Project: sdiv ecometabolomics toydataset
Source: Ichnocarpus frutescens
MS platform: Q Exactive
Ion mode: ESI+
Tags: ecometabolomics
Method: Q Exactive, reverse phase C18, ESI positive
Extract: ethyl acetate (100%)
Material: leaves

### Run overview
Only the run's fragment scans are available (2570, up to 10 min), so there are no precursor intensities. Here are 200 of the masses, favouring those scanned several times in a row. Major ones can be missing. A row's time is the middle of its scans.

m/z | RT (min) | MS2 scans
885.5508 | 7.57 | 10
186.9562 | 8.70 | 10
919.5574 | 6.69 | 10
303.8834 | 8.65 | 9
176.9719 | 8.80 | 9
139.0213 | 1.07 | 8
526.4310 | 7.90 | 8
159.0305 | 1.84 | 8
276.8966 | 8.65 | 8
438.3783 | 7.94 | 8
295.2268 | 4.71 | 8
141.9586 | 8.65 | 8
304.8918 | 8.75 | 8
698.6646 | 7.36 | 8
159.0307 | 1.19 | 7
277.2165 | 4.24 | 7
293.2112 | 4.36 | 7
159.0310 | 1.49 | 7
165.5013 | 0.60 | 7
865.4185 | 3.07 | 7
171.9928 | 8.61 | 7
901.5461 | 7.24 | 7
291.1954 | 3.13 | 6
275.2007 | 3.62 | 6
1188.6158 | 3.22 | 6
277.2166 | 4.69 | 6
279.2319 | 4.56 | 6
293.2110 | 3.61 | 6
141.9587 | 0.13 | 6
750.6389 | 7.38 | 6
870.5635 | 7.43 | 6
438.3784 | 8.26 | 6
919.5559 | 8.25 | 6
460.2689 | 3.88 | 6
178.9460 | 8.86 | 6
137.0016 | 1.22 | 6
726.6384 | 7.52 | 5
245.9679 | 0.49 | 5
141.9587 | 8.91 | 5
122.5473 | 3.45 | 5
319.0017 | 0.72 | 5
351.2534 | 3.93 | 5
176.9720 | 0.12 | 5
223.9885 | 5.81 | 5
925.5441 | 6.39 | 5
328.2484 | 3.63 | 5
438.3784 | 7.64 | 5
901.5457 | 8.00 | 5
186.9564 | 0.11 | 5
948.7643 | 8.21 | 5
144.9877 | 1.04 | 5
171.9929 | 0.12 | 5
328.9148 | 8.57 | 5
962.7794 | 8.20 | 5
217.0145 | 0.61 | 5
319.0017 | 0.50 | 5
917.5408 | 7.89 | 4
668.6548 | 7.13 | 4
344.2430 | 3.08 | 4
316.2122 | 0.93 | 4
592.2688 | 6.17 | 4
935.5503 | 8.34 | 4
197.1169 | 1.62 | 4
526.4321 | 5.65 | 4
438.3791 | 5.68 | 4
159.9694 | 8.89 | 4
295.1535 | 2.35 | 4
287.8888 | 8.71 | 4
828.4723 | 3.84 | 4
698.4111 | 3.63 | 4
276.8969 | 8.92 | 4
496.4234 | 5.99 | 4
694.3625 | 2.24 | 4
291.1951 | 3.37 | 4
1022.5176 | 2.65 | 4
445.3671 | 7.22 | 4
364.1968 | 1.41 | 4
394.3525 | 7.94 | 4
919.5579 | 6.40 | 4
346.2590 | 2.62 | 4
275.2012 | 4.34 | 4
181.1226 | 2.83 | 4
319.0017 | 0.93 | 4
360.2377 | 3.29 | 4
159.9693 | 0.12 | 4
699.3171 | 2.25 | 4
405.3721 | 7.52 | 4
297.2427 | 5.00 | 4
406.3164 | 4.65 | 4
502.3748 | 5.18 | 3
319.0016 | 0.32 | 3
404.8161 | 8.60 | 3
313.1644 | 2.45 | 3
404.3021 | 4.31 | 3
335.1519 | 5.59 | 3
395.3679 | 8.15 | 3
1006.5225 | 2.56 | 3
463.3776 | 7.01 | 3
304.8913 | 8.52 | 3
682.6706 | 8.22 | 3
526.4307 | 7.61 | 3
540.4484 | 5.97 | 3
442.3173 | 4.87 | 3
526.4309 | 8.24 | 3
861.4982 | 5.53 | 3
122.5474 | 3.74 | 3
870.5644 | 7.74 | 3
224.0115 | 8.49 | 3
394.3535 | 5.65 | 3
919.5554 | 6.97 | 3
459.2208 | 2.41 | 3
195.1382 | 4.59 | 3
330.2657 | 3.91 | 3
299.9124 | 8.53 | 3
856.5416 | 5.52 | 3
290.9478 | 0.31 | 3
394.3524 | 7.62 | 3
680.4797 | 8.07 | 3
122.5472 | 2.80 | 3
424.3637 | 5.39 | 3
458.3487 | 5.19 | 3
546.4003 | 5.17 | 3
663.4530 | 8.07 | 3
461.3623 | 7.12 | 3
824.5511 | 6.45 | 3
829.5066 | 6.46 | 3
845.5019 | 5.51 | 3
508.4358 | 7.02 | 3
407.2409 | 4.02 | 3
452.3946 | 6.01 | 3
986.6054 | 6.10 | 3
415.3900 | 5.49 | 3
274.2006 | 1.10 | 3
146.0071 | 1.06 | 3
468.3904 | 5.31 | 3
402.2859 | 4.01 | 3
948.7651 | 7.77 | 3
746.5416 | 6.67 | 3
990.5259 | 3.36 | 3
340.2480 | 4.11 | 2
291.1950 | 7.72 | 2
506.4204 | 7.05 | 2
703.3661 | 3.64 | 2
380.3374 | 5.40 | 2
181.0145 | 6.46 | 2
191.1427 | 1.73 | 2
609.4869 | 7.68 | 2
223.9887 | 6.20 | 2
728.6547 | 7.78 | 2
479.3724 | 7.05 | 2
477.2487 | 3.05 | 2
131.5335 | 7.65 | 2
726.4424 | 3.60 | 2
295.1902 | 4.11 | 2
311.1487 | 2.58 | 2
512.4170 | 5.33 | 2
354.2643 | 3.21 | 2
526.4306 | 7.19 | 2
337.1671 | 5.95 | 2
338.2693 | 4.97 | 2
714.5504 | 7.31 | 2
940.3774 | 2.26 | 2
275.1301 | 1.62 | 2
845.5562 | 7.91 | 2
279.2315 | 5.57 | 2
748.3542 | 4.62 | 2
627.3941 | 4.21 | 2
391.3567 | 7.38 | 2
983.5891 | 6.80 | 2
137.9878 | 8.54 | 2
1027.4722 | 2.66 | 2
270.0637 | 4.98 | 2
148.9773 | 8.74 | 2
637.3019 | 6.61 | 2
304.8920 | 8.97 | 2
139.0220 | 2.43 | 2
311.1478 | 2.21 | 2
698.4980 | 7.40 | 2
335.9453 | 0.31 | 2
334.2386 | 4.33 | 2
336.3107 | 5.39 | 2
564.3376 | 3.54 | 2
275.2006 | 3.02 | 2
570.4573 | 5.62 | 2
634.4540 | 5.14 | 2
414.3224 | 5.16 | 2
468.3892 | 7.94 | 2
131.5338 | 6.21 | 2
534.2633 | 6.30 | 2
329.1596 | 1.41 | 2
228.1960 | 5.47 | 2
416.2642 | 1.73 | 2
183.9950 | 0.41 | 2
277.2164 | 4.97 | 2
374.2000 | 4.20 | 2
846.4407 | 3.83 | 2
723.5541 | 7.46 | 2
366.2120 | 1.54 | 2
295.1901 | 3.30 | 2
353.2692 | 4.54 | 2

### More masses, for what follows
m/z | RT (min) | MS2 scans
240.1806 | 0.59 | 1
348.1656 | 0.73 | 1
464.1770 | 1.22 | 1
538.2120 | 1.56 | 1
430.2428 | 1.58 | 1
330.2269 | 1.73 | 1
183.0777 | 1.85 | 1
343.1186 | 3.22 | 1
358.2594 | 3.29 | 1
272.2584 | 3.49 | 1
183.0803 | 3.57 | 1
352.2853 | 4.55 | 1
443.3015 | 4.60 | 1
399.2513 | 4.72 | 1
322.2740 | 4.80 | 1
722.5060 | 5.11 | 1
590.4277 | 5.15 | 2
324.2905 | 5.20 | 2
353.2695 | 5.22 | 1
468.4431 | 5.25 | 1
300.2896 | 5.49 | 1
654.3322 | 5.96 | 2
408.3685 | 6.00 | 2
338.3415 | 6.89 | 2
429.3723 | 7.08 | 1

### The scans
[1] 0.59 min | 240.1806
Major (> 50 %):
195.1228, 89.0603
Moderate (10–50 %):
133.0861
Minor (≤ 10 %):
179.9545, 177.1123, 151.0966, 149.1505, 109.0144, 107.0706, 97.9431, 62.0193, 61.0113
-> [M+NH4]+ of C10H22O5, probably 3,6,9,12-Tetraoxatetradecan-1-ol, CCOCCOCCOCCOCCO. (p = 0.72).
Chance of each structure for C10H22O5 [M+NH4]+: 3,6,9,12-Tetraoxatetradecan-1-ol, CCOCCOCCOCCOCCO (72%); other (28%)
Fragment ions: 89.0603 = C4H9O2+; 177.1123 = C8H17O4+; 195.1228 = C8H19O5+ (loss of C2H7N)

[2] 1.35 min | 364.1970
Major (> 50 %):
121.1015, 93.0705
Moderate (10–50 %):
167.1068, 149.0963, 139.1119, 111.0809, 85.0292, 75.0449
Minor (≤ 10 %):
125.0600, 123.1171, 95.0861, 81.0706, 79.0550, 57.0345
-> [(2S,3R,4S,5S,6R)-3,4,5-trihydroxy-6-(hydroxymethyl)oxan-2-yl] (2E,6E)-8-hydroxy-2,6-dimethylocta-2,6-dienoate, C16H26O8, [M+NH4]+, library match (level 2). SMILES CC(=CCO)CCC=C(C)C(=O)OC1OC(CO)C(O)C(O)C1O No standard was run, so an isomer is possible.
Fragment ions: 57.0345 = C3H5O+; 75.0449 = C3H7O2+; 79.0550 = C6H7+; 81.0706 = C6H9+; 85.0292 = C4H5O2+; 93.0705 = C7H9+; 95.0861 = C7H11+; 111.0809 = C7H11O+; 121.1015 = C9H13+; 123.1171 = C9H15+; 125.0600 = C7H9O2+; 139.1119 = C9H15O+; 149.0963 = C10H13O+; 167.1068 = C10H15O2+ (loss of C6H15NO6)

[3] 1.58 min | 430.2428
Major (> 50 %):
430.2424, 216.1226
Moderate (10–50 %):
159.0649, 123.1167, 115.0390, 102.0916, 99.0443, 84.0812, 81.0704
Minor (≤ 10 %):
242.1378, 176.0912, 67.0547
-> [M+H]+ of C21H35NO8, probably COC(=O)CCC(=O)OCCN1C(C)(C)CC(OC(=O)CCC(=O)OC)CC1(C)C. (p = 0.78).
Chance of each structure for C21H35NO8 [M+H]+: COC(=O)CCC(=O)OCCN1C(C)(C)CC(OC(=O)CCC(=O)OC)CC1(C)C (78%); other (22%)
Fragment ions: 81.0704 = C6H9+; 84.0812 = C5H10N+ tetrahydropyridinium (piperidine type); 99.0443 = C5H7O2+; 102.0916 = C5H12NO+; 115.0390 = C5H7O3+; 123.1167 = C9H15+; 159.0649 = C7H11O4+; 216.1226 = C10H18NO4+; 430.2424 = C21H36NO8+ (precursor)

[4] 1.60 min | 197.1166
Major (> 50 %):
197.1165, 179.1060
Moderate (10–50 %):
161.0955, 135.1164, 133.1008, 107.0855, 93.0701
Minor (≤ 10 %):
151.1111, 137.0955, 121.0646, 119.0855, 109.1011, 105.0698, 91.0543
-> [M+H]+ of Loliolide (C11H16O3); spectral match. CC1(C)CC(O)CC2(C)OC(=O)C=C12.
Fragment ions: 91.0543 = C7H7+ (loss of C4H10O3); 93.0701 = C7H9+ (loss of C4H8O3); 105.0698 = C8H9+ (loss of C3H8O3); 107.0855 = C8H11+ (loss of C3H6O3); 109.1011 = C8H13+ (loss of C3H4O3); 119.0855 = C9H11+ (loss of C2H6O3); 121.0646 = C8H9O+ (loss of C3H8O2); 133.1008 = C10H13+ (loss of CH2O2 + H2O); 135.1164 = C10H15+ (loss of CH2O3); 137.0955 = C9H13O+ (loss of C2H4O2); 151.1111 = C10H15O+ (loss of CH2O2); 161.0955 = C11H13O+ (loss of 2 H2O); 179.1060 = C11H15O2+ (loss of H2O); 197.1165 = C11H17O3+ (precursor)

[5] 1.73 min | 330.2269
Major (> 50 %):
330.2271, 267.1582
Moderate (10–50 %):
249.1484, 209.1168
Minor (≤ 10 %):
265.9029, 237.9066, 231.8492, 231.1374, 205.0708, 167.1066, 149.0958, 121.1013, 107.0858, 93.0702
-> [M+NH4]+ of C17H28O5, probably Arteether, CCOC1OC2OC3(C)CCC4C(C)CCC(C1C)C24OO3. (p = 0.85).
Chance of each structure for C17H28O5 [M+NH4]+: Arteether, CCOC1OC2OC3(C)CCC4C(C)CCC(C1C)C24OO3 (85%); other (15%)
Fragment ions: 93.0702 = C7H9+; 107.0858 = C8H11+; 121.1013 = C9H13+; 149.0958 = C10H13O+; 167.1066 = C10H15O2+ (loss of C7H17NO3); 231.1374 = C15H19O2+; 249.1484 = C15H21O3+; 267.1582 = C15H23O4+; 330.2271 = C17H32NO5+ (precursor)

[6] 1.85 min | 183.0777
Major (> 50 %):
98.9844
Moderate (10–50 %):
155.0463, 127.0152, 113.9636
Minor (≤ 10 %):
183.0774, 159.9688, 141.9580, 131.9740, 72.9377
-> C6H15O4P, seen as [M+H]+; assigned to Triethyl phosphate, CCOP(=O)(OCC)OCC. (p = 0.97).
Chance of each structure for C6H15O4P [M+H]+: Triethyl phosphate, CCOP(=O)(OCC)OCC (97%); other (3%)
Fragment ions: 98.9844 = H4O4P+ (loss of C6H12); 127.0152 = C2H8O4P+ (loss of C4H8); 155.0463 = C4H12O4P+ (loss of C2H4); 183.0774 = C6H16O4P+ (precursor)

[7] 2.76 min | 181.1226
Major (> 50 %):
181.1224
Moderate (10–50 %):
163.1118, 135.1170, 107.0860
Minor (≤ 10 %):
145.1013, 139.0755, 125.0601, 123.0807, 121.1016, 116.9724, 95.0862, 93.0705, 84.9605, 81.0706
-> Level 2: Dihydroactinidiolide | C11H16O2 | [M+H]+ | CC1(C)CCCC2(C)OC(=O)C=C12.
Fragment ions: 81.0706 = C6H9+ (loss of C5H8O2); 93.0705 = C7H9+ (loss of C4H8O2); 95.0862 = C7H11+ (loss of C4H6O2); 107.0860 = C8H11+ (loss of C3H6O2); 121.1016 = C9H13+ (loss of C2H4O2); 123.0807 = C8H11O+ (loss of C3H6O); 125.0601 = C7H9O2+ (loss of C4H8); 135.1170 = C10H15+ (loss of CH2O2); 139.0755 = C8H11O2+ (loss of C3H6); 145.1013 = C11H13+ (loss of 2 H2O); 163.1118 = C11H15O+ (loss of H2O); 181.1224 = C11H17O2+ (precursor)

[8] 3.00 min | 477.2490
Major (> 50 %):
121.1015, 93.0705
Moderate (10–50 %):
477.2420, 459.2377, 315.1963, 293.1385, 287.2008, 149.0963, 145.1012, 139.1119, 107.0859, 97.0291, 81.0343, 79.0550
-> [M+H-2H2O]+ of C26H40O10; a weak lead is Cuniloside, CC(C)(O)C1CC=C(C(=O)OCC2OC(OC(=O)C3=CCC(C(C)(C)O)CC3)C(O)C(O)C2O)CC1 or something close to it. (p = 0.57).
Fragment ions: 79.0550 = C6H7+; 81.0343 = C5H5O+; 93.0705 = C7H9+; 97.0291 = C5H5O2+; 107.0859 = C8H11+; 121.1015 = C9H13+; 139.1119 = C9H15O+; 145.1012 = C11H13+; 149.0963 = C10H13O+; 287.2008 = C19H27O2+ (loss of C7H10O6); 293.1385 = C16H21O5+ (loss of C10H16O3); 315.1963 = C20H27O3+ (loss of C6H10O5); 459.2377 = C26H35O7+ (loss of H2O)

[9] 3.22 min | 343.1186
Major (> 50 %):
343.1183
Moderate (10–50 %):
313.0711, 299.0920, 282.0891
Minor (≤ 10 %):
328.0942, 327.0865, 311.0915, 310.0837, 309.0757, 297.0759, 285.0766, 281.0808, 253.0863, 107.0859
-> Scutellarein tetramethyl ether, COc1ccc(-c2cc(=O)c3c(OC)c(OC)c(OC)cc3o2)cc1 or a close isomer (C19H18O6, [M+H]+). (p = 0.98).
Chance of each structure for C19H18O6 [M+H]+: Scutellarein tetramethyl ether, COc1ccc(-c2cc(=O)c3c(OC)c(OC)c(OC)cc3o2)cc1 (40%); 2-(4-hydroxy-3-methylphenyl)-5,6,7-trimethoxychromen-4-one, COc1cc2oc(-c3ccc(O)c(C)c3)cc(=O)c2c(OC)c1OC (3%); other (57%)
Fragment ions: 281.0808 = C17H13O4+ (loss of C2H6O2); 282.0891 = C17H14O4+•; 285.0766 = C16H13O5+ (loss of C3H6O); 297.0759 = C17H13O5+ (loss of C2H6O); 299.0920 = C17H15O5+ (loss of C2H4O); 309.0757 = C18H13O5+; 310.0837 = C18H14O5+•; 311.0915 = C18H15O5+ (loss of CH4O); 313.0711 = C17H13O6+ (loss of C2H6); 327.0865 = C18H15O6+ (loss of CH4); 328.0942 = C18H16O6+•; 343.1183 = C19H19O6+ (precursor)

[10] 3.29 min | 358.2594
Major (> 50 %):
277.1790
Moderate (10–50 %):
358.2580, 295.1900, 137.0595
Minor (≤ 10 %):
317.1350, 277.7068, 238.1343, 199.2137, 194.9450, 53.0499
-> [M+NH4]+ of C19H32O5; a weak lead is COC(=O)CCCCCCCCCCC1(OC)OC(=O)C(C)=C1C or something close to it. (p = 0.58).
Fragment ions: 137.0595 = C8H9O2+; 277.1790 = C17H25O3+; 295.1900 = C17H27O4+; 358.2580 = C19H36NO5+ (precursor)

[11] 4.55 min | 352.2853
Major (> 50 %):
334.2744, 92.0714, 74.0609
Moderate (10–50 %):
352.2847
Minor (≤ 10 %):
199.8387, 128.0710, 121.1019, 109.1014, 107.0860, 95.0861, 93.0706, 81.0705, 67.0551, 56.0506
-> Likely the lipid FA 18:3 amide of serinol (C21H37NO3, [M+H]+). (p = 0.77).
Fragment ions: 67.0551 = C5H7+; 74.0609 = C3H8NO+; 92.0714 = C3H10NO2+; 93.0706 = C7H9+; 95.0861 = C7H11+; 334.2744 = C21H36NO2+ (loss of H2O); 352.2847 = C21H38NO3+ (precursor)

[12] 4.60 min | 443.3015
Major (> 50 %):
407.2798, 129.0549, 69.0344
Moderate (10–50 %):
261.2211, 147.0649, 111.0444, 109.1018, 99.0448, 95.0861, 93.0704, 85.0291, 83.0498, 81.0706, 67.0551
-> A weak lead: FA 18:3 ester of mannitol, C24H42O7, [M+H]+. (p = 0.62).
Fragment ions: 67.0551 = C5H7+; 69.0344 = C4H5O+; 81.0706 = C6H9+; 83.0498 = C5H7O+; 85.0291 = C4H5O2+; 93.0704 = C7H9+; 95.0861 = C7H11+; 99.0448 = C5H7O2+; 109.1018 = C8H13+; 111.0444 = C6H7O2+; 129.0549 = C6H9O3+; 147.0649 = C6H11O4+; 261.2211 = C18H29O+ (loss of C6H14O6); 407.2798 = C24H39O5+ (loss of 2 H2O)

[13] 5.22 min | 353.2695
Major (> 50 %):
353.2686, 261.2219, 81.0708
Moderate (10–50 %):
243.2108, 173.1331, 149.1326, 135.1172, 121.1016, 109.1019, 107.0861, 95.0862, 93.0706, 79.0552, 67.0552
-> Lipid MG 18:3 (C21H36O4, [M+H]+); chains and positions are not fixed. (p = 0.93).
Fragment ions: 67.0552 = C5H7+; 79.0552 = C6H7+; 81.0708 = C6H9+; 93.0706 = C7H9+; 95.0862 = C7H11+; 107.0861 = C8H11+; 109.1019 = C8H13+; 121.1016 = C9H13+; 135.1172 = C10H15+; 149.1326 = C11H17+; 173.1331 = C13H17+; 243.2108 = C18H27+; 261.2219 = C18H29O+ (loss of C3H8O3); 353.2686 = C21H37O4+ (precursor)

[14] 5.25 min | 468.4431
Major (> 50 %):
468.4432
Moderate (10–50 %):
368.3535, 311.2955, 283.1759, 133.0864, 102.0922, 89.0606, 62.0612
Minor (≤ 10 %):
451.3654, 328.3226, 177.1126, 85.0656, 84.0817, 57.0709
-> [M+H]+ of C29H57NO3; a weak lead is CCCCCCCCCCCCCCCCCC(=O)OCCN1C(C)(C)CC(O)CC1(C)C or something close to it. (p = 0.51).
Chance of each structure for C29H57NO3 [M+H]+: CCCCCCCCCCCCCCCCCC(=O)OCCN1C(C)(C)CC(O)CC1(C)C (39%); other (61%)
Fragment ions: 57.0709 = C4H9+; 62.0612 = C2H8NO+; 84.0817 = C5H10N+; 85.0656 = C5H9O+; 102.0922 = C5H12NO+; 311.2955 = C20H39O2+ (loss of C9H19NO); 328.3226 = C20H42NO2+ (loss of C9H16O); 368.3535 = C23H46NO2+ (loss of C6H12O); 468.4432 = C29H58NO3+ (precursor)

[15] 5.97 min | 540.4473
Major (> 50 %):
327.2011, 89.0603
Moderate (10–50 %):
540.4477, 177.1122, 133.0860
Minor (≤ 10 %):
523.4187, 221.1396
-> [M+NH4]+ of C28H58O8; a weak lead is CCCCCCCCCCCCCCOCCOCCOCCOCCOCCOCCOCCO or something close to it. (p = 0.61).
Fragment ions: 327.2011 = C14H31O8+; 523.4187 = C28H59O8+ (loss of NH3); 540.4477 = C28H62NO8+ (precursor)

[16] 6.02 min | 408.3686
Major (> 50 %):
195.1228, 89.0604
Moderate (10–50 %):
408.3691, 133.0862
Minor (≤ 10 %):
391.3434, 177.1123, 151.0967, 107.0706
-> [M+NH4]+ of C22H46O5; a weak lead is 2-[2-[2-(2-tetradecoxyethoxy)ethoxy]ethoxy]ethanol, CCCCCCCCCCCCCCOCCOCCOCCOCCO or something close to it. (p = 0.64). Likely class: Organooxygen compounds.
Fragment ions: 195.1228 = C8H19O5+; 391.3434 = C22H47O5+ (loss of NH3); 408.3691 = C22H50NO5+ (precursor)

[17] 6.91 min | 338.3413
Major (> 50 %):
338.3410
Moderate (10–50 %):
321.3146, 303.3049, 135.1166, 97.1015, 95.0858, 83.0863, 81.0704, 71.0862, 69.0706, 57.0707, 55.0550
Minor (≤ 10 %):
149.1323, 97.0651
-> Lipid FA 22:1 amide (C22H43NO, [M+H]+), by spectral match. Double-bond position and branching are not determined.
Fragment ions: 55.0550 = C4H7+; 57.0707 = C4H9+; 69.0706 = C5H9+; 71.0862 = C5H11+; 81.0704 = C6H9+; 83.0863 = C6H11+; 95.0858 = C7H11+; 97.0651 = C6H9O+; 97.1015 = C7H13+; 135.1166 = C10H15+; 149.1323 = C11H17+; 303.3049 = C22H39+ (loss of H2O + NH3); 321.3146 = C22H41O+ (loss of NH3); 338.3410 = C22H44NO+ (precursor)

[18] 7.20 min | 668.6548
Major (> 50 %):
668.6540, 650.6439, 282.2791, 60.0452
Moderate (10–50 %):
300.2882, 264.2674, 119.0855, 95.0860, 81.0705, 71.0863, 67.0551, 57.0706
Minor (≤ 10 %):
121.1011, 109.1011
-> Likely the lipid Cer 42:0;O3 (C42H85NO4, [M+H]+). (p = 0.71).
Fragment ions: 57.0706 = C4H9+; 60.0452 = C2H6NO+; 67.0551 = C5H7+; 71.0863 = C5H11+; 81.0705 = C6H9+; 95.0860 = C7H11+; 109.1011 = C8H13+; 119.0855 = C9H11+; 121.1011 = C9H13+; 282.2791 = C18H36NO+; 650.6439 = C42H84NO3+ (loss of H2O); 668.6540 = C42H86NO4+ (precursor)

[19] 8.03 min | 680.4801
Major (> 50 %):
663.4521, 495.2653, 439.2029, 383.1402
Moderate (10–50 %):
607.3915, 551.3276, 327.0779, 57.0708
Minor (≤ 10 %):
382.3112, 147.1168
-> [M+NH4]+ of C42H63O4P, probably Tris(2,4-di-tert-butylphenyl)phosphate, CC(C)(C)c1ccc(OP(=O)(Oc2ccc(C(C)(C)C)cc2C(C)(C)C)Oc2ccc(C(C)(C)C)cc2C(C)(C)C)c(C(C)(C)C)c1. (p = 0.83).
Chance of each structure for C42H63O4P [M+NH4]+: Tris(2,4-di-tert-butylphenyl)phosphate, CC(C)(C)c1ccc(OP(=O)(Oc2ccc(C(C)(C)C)cc2C(C)(C)C)Oc2ccc(C(C)(C)C)cc2C(C)(C)C)c(C(C)(C)C)c1 (83%); other (17%)
Fragment ions: 57.0708 = C4H9+; 327.0779 = C18H16O4P+; 383.1402 = C22H24O4P+; 439.2029 = C26H32O4P+; 495.2653 = C30H40O4P+ (loss of C12H27N); 551.3276 = C34H48O4P+ (loss of C8H19N); 607.3915 = C38H56O4P+ (loss of C4H11N); 663.4521 = C42H64O4P+ (loss of NH3)

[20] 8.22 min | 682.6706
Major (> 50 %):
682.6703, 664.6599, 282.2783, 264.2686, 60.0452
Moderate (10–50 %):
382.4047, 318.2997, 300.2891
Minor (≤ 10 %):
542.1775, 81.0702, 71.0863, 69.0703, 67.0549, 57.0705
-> A weak lead: Cer 43:0;O3, C43H87NO4, [M+H]+. (p = 0.66).
Fragment ions: 57.0705 = C4H9+; 60.0452 = C2H6NO+; 67.0549 = C5H7+; 69.0703 = C5H9+; 71.0863 = C5H11+; 81.0702 = C6H9+; 264.2686 = C18H34N+; 282.2783 = C18H36NO+; 300.2891 = C18H38NO2+; 318.2997 = C18H40NO3+; 382.4047 = C25H52NO+; 664.6599 = C43H86NO3+ (loss of H2O); 682.6703 = C43H88NO4+ (precursor)

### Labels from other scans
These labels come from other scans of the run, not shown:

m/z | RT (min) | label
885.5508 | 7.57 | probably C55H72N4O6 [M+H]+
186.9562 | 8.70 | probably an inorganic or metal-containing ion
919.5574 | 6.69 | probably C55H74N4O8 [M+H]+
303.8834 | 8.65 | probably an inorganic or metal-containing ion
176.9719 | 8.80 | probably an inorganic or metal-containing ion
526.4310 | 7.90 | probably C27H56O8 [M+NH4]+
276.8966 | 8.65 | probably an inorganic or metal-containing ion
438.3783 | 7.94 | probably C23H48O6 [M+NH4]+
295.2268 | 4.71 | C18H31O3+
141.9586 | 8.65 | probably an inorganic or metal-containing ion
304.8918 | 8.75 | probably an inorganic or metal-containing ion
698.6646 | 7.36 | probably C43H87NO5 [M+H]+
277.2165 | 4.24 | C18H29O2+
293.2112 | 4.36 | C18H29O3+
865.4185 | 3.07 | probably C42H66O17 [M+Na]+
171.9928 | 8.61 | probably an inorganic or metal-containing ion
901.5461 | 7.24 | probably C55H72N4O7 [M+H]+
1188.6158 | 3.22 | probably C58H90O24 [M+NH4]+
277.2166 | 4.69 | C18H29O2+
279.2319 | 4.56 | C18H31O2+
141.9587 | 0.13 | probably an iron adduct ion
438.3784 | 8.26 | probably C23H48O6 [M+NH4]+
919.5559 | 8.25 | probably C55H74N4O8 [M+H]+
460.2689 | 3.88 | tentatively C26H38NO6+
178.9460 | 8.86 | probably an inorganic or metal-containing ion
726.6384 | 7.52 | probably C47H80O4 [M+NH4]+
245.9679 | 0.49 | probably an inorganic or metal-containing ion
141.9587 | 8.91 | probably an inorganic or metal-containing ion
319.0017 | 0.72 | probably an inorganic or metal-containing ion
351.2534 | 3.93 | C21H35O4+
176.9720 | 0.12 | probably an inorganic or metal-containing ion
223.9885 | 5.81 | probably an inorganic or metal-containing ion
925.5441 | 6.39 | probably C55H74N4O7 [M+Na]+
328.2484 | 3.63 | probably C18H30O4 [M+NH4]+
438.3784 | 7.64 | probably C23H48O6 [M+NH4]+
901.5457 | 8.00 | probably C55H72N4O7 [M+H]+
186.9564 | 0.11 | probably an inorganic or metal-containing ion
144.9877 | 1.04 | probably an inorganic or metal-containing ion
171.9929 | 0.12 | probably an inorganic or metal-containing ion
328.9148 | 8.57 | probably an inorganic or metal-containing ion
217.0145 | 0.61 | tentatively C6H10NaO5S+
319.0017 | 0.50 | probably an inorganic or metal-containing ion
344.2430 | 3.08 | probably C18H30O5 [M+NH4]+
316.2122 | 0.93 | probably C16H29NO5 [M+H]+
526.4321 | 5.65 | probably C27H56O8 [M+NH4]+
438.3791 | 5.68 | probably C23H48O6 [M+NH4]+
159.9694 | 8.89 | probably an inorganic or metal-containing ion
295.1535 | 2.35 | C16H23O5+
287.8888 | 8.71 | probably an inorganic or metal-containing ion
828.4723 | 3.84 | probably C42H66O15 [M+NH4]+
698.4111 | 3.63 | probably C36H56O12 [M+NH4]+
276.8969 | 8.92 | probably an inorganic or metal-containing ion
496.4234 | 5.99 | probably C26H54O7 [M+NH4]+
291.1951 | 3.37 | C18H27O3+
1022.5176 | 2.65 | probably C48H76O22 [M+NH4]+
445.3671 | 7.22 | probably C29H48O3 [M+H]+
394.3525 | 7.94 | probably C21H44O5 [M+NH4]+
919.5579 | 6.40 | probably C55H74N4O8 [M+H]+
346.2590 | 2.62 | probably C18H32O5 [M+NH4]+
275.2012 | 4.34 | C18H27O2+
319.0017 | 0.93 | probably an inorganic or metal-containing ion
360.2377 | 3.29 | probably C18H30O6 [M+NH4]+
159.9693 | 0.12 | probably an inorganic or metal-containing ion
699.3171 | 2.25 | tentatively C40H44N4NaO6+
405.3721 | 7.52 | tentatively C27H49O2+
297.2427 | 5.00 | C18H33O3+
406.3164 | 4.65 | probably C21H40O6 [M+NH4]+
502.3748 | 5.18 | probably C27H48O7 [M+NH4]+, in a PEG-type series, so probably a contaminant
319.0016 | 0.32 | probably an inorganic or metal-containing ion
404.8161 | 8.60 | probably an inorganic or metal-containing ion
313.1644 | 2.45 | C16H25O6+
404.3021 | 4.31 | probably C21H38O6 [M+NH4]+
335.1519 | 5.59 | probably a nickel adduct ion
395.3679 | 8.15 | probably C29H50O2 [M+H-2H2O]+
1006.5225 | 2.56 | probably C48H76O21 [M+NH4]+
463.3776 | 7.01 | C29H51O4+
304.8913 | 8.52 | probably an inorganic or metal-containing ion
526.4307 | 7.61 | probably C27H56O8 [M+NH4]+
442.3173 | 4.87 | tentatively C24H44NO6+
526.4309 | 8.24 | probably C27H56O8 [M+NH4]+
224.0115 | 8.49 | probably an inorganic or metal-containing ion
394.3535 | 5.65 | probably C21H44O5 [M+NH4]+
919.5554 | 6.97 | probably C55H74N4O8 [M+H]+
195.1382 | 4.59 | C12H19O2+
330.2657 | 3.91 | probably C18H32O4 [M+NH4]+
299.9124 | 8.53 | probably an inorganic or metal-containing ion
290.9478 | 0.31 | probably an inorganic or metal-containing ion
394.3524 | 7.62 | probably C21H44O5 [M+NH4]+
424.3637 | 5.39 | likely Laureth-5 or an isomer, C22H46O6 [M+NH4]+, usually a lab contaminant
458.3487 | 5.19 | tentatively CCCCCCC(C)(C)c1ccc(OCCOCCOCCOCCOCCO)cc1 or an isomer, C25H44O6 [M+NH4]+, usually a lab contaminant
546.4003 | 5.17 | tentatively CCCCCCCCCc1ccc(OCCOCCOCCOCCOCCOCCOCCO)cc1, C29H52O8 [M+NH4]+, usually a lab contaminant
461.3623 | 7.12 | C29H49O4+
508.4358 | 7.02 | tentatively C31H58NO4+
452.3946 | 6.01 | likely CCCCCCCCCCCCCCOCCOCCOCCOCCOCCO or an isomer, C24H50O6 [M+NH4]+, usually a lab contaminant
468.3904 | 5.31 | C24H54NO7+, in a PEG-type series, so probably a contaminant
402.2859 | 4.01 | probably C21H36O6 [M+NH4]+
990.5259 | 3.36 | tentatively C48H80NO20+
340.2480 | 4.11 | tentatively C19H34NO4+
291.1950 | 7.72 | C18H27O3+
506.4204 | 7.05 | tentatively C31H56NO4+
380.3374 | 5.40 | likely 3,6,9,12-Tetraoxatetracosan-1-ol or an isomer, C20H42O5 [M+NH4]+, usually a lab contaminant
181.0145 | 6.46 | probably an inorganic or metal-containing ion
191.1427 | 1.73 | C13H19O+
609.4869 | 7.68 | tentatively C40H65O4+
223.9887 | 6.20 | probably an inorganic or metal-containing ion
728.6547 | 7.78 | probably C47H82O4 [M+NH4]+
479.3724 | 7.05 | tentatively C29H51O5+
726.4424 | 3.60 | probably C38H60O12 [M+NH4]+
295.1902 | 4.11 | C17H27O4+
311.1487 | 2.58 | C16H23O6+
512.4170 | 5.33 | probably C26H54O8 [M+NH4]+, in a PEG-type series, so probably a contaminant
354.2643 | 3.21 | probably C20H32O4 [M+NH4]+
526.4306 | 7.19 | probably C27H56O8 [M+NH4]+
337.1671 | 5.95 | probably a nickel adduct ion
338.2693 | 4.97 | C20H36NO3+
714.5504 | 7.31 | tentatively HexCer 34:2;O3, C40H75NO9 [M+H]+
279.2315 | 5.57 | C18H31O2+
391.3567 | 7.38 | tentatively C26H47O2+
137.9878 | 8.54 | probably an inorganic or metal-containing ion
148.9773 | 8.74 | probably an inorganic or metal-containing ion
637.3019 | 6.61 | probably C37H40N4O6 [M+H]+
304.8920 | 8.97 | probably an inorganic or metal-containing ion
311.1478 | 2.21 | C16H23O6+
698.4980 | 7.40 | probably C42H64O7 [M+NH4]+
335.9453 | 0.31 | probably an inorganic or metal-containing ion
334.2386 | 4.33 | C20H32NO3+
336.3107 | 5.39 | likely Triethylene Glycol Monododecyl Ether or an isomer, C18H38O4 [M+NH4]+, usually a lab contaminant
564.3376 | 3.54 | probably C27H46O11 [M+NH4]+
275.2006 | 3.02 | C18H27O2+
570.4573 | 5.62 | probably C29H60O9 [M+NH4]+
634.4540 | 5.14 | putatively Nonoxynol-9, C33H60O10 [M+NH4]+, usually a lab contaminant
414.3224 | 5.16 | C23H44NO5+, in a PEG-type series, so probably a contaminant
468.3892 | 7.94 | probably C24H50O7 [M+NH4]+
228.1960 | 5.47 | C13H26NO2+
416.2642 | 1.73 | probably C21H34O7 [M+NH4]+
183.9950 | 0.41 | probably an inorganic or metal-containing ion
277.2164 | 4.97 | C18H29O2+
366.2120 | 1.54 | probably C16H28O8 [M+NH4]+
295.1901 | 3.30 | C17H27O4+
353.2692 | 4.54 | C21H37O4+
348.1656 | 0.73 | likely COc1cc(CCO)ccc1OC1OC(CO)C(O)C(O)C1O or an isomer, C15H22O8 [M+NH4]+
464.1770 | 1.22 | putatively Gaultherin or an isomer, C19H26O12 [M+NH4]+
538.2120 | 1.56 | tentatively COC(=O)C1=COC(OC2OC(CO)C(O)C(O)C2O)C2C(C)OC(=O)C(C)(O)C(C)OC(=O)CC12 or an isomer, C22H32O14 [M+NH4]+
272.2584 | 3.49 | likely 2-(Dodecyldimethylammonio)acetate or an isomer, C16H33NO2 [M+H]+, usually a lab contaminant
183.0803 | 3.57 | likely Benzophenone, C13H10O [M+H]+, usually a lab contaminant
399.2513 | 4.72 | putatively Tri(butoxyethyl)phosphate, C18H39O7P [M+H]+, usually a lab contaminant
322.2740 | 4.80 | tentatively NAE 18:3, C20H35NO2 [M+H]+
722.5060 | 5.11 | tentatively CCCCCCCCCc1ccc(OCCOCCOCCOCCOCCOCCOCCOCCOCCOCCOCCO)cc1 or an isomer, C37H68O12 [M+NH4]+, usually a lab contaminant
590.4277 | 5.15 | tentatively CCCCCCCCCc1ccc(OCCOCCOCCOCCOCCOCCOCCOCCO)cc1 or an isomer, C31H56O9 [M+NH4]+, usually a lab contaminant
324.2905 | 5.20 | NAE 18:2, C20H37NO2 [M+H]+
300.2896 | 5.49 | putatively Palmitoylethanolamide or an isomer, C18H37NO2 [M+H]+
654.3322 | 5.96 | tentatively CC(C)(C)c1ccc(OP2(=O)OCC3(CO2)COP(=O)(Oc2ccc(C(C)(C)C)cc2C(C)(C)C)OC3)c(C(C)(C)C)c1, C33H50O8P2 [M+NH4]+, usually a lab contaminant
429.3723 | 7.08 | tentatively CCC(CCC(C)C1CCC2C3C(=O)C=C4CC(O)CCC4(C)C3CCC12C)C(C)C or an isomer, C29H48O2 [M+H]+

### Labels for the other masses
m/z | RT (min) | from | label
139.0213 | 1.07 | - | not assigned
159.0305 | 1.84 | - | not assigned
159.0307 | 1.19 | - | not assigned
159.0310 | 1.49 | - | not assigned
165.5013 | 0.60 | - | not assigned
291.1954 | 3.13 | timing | probably [M+H-2H2O]+ of the molecule that gives 344.2430 (C18H30O5)
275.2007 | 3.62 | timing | probably [M+H-2H2O]+ of the molecule that gives 328.2484 (C18H30O4)
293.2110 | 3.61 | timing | probably [M+H-H2O]+ of the molecule that gives 328.2484 (C18H30O4)
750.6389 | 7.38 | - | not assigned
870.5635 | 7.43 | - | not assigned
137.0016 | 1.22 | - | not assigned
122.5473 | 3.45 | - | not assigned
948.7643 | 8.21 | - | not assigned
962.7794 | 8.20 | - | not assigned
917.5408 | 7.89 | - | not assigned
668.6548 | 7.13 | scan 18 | likely Cer 42:0;O3, C42H85NO4 [M+H]+
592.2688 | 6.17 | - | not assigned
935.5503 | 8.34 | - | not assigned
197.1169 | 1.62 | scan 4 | putatively Loliolide, C11H16O3 [M+H]+
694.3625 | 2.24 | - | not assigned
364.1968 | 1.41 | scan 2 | putatively [(2S,3R,4S,5S,6R)-3,4,5-trihydroxy-6-(hydroxymethyl)oxan-2-yl] (2E,6E)-8-hydroxy-2,6-dimethylocta-2,6-dienoate or an isomer, C16H26O8 [M+NH4]+
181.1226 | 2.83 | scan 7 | putatively Dihydroactinidiolide, C11H16O2 [M+H]+
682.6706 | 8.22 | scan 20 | tentatively Cer 43:0;O3, C43H87NO4 [M+H]+
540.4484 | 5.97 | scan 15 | tentatively CCCCCCCCCCCCCCOCCOCCOCCOCCOCCOCCOCCO or an isomer, C28H58O8 [M+NH4]+, usually a lab contaminant
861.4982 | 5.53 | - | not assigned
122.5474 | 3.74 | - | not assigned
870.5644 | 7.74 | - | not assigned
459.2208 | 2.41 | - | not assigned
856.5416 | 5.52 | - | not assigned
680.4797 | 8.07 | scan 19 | likely Tris(2,4-di-tert-butylphenyl)phosphate, C42H63O4P [M+NH4]+, usually a lab contaminant
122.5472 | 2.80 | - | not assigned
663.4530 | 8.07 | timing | probably [M+H]+ of the molecule that gives 680.4797 (likely Tris(2,4-di-tert-butylphenyl)phosphate), usually a lab contaminant
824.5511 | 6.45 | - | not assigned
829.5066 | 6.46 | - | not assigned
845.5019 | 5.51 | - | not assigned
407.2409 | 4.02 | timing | probably [M+Na]+ of the molecule that gives 402.2859 (C21H36O6)
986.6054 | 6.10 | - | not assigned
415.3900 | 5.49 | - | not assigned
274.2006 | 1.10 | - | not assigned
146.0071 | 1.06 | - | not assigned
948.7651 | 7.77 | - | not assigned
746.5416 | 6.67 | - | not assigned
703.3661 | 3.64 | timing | probably [M+Na]+ of the molecule that gives 698.4111 (C36H56O12)
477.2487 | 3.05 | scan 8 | tentatively Cuniloside or an isomer, C26H40O10 [M+H-2H2O]+
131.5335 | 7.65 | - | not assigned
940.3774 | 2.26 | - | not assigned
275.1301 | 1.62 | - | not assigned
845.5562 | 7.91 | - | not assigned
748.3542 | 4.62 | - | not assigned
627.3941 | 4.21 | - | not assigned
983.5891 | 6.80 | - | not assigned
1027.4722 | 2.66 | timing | probably [M+Na]+ of the molecule that gives 1022.5176 (C48H76O22)
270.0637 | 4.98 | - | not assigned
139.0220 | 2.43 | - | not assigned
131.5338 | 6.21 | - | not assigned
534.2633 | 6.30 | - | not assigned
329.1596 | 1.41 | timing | probably [M+H-H2O]+ of the molecule that gives 364.1968 (C16H26O8)
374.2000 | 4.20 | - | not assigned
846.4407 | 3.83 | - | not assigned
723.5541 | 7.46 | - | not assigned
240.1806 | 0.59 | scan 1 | likely 3,6,9,12-Tetraoxatetradecan-1-ol, C10H22O5 [M+NH4]+, usually a lab contaminant
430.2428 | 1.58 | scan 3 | likely COC(=O)CCC(=O)OCCN1C(C)(C)CC(OC(=O)CCC(=O)OC)CC1(C)C, C21H35NO8 [M+H]+, usually a lab contaminant
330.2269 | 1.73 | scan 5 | likely Arteether, C17H28O5 [M+NH4]+
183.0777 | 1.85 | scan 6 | Triethyl phosphate, C6H15O4P [M+H]+, usually a lab contaminant
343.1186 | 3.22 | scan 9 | Scutellarein tetramethyl ether or an isomer, C19H18O6 [M+H]+
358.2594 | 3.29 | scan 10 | tentatively COC(=O)CCCCCCCCCCC1(OC)OC(=O)C(C)=C1C or an isomer, C19H32O5 [M+NH4]+
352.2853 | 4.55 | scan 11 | likely FA 18:3 amide of serinol, C21H37NO3 [M+H]+
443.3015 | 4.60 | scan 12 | tentatively FA 18:3 ester of mannitol, C24H42O7 [M+H]+
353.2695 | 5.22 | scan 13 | MG 18:3, C21H36O4 [M+H]+
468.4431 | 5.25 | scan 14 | tentatively CCCCCCCCCCCCCCCCCC(=O)OCCN1C(C)(C)CC(O)CC1(C)C or an isomer, C29H57NO3 [M+H]+, usually a lab contaminant
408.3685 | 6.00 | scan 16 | tentatively 2-[2-[2-(2-tetradecoxyethoxy)ethoxy]ethoxy]ethanol or an isomer, C22H46O5 [M+NH4]+, usually a lab contaminant
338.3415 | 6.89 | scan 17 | putatively FA 22:1 amide, C22H43NO [M+H]+, usually a lab contaminant

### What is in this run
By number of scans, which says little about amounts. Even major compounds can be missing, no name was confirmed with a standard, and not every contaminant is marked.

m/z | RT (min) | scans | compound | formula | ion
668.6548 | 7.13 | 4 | likely Cer 42:0;O3 | C42H85NO4 | [M+H]+
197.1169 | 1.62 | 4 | putatively Loliolide | C11H16O3 | [M+H]+
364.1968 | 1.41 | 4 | putatively [(2S,3R,4S,5S,6R)-3,4,5-trihydroxy-6-(hydroxymethyl)oxan-2-yl] (2E,6E)-8-hydroxy-2,6-dimethylocta-2,6-dienoate or an isomer | C16H26O8 | [M+NH4]+
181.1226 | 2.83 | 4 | putatively Dihydroactinidiolide | C11H16O2 | [M+H]+
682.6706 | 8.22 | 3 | tentatively Cer 43:0;O3 | C43H87NO4 | [M+H]+
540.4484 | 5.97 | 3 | tentatively CCCCCCCCCCCCCCOCCOCCOCCOCCOCCOCCOCCO or an isomer, usually a lab contaminant | C28H58O8 | [M+NH4]+
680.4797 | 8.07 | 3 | likely Tris(2,4-di-tert-butylphenyl)phosphate, usually a lab contaminant | C42H63O4P | [M+NH4]+
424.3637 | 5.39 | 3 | likely Laureth-5 or an isomer, usually a lab contaminant | C22H46O6 | [M+NH4]+
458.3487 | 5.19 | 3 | tentatively CCCCCCC(C)(C)c1ccc(OCCOCCOCCOCCOCCO)cc1 or an isomer, usually a lab contaminant | C25H44O6 | [M+NH4]+
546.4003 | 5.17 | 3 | tentatively CCCCCCCCCc1ccc(OCCOCCOCCOCCOCCOCCOCCO)cc1, usually a lab contaminant | C29H52O8 | [M+NH4]+
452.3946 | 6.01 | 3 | likely CCCCCCCCCCCCCCOCCOCCOCCOCCOCCO or an isomer, usually a lab contaminant | C24H50O6 | [M+NH4]+
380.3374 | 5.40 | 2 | likely 3,6,9,12-Tetraoxatetracosan-1-ol or an isomer, usually a lab contaminant | C20H42O5 | [M+NH4]+
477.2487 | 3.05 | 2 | tentatively Cuniloside or an isomer | C26H40O10 | [M+H-2H2O]+
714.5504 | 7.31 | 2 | tentatively HexCer 34:2;O3 | C40H75NO9 | [M+H]+
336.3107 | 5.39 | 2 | likely Triethylene Glycol Monododecyl Ether or an isomer, usually a lab contaminant | C18H38O4 | [M+NH4]+
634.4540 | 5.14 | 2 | putatively Nonoxynol-9, usually a lab contaminant | C33H60O10 | [M+NH4]+
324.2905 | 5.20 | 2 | NAE 18:2 | C20H37NO2 | [M+H]+
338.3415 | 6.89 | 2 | putatively FA 22:1 amide, usually a lab contaminant | C22H43NO | [M+H]+
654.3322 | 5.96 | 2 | tentatively CC(C)(C)c1ccc(OP2(=O)OCC3(CO2)COP(=O)(Oc2ccc(C(C)(C)C)cc2C(C)(C)C)OC3)c(C(C)(C)C)c1, usually a lab contaminant | C33H50O8P2 | [M+NH4]+
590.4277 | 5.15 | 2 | tentatively CCCCCCCCCc1ccc(OCCOCCOCCOCCOCCOCCOCCOCCO)cc1 or an isomer, usually a lab contaminant | C31H56O9 | [M+NH4]+
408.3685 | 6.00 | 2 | tentatively 2-[2-[2-(2-tetradecoxyethoxy)ethoxy]ethoxy]ethanol or an isomer, usually a lab contaminant | C22H46O5 | [M+NH4]+
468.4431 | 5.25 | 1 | tentatively CCCCCCCCCCCCCCCCCC(=O)OCCN1C(C)(C)CC(O)CC1(C)C or an isomer, usually a lab contaminant | C29H57NO3 | [M+H]+
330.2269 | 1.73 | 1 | likely Arteether | C17H28O5 | [M+NH4]+
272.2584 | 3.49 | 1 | likely 2-(Dodecyldimethylammonio)acetate or an isomer, usually a lab contaminant | C16H33NO2 | [M+H]+
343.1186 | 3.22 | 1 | Scutellarein tetramethyl ether or an isomer | C19H18O6 | [M+H]+
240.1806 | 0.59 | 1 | likely 3,6,9,12-Tetraoxatetradecan-1-ol, usually a lab contaminant | C10H22O5 | [M+NH4]+
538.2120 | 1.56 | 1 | tentatively COC(=O)C1=COC(OC2OC(CO)C(O)C(O)C2O)C2C(C)OC(=O)C(C)(O)C(C)OC(=O)CC12 or an isomer | C22H32O14 | [M+NH4]+
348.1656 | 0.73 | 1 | likely COc1cc(CCO)ccc1OC1OC(CO)C(O)C(O)C1O or an isomer | C15H22O8 | [M+NH4]+
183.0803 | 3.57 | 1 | likely Benzophenone, usually a lab contaminant | C13H10O | [M+H]+
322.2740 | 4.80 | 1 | tentatively NAE 18:3 | C20H35NO2 | [M+H]+
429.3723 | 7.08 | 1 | tentatively CCC(CCC(C)C1CCC2C3C(=O)C=C4CC(O)CCC4(C)C3CCC12C)C(C)C or an isomer | C29H48O2 | [M+H]+
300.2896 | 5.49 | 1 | putatively Palmitoylethanolamide or an isomer | C18H37NO2 | [M+H]+
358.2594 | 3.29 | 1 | tentatively COC(=O)CCCCCCCCCCC1(OC)OC(=O)C(C)=C1C or an isomer | C19H32O5 | [M+NH4]+
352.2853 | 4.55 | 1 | likely FA 18:3 amide of serinol | C21H37NO3 | [M+H]+
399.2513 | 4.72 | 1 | putatively Tri(butoxyethyl)phosphate, usually a lab contaminant | C18H39O7P | [M+H]+
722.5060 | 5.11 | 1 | tentatively CCCCCCCCCc1ccc(OCCOCCOCCOCCOCCOCCOCCOCCOCCOCCOCCO)cc1 or an isomer, usually a lab contaminant | C37H68O12 | [M+NH4]+
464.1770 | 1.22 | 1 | putatively Gaultherin or an isomer | C19H26O12 | [M+NH4]+
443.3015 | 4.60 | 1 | tentatively FA 18:3 ester of mannitol | C24H42O7 | [M+H]+
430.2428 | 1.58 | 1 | likely COC(=O)CCC(=O)OCCN1C(C)(C)CC(OC(=O)CCC(=O)OC)CC1(C)C, usually a lab contaminant | C21H35NO8 | [M+H]+
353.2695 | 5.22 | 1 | MG 18:3 | C21H36O4 | [M+H]+
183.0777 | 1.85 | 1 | Triethyl phosphate, usually a lab contaminant | C6H15O4P | [M+H]+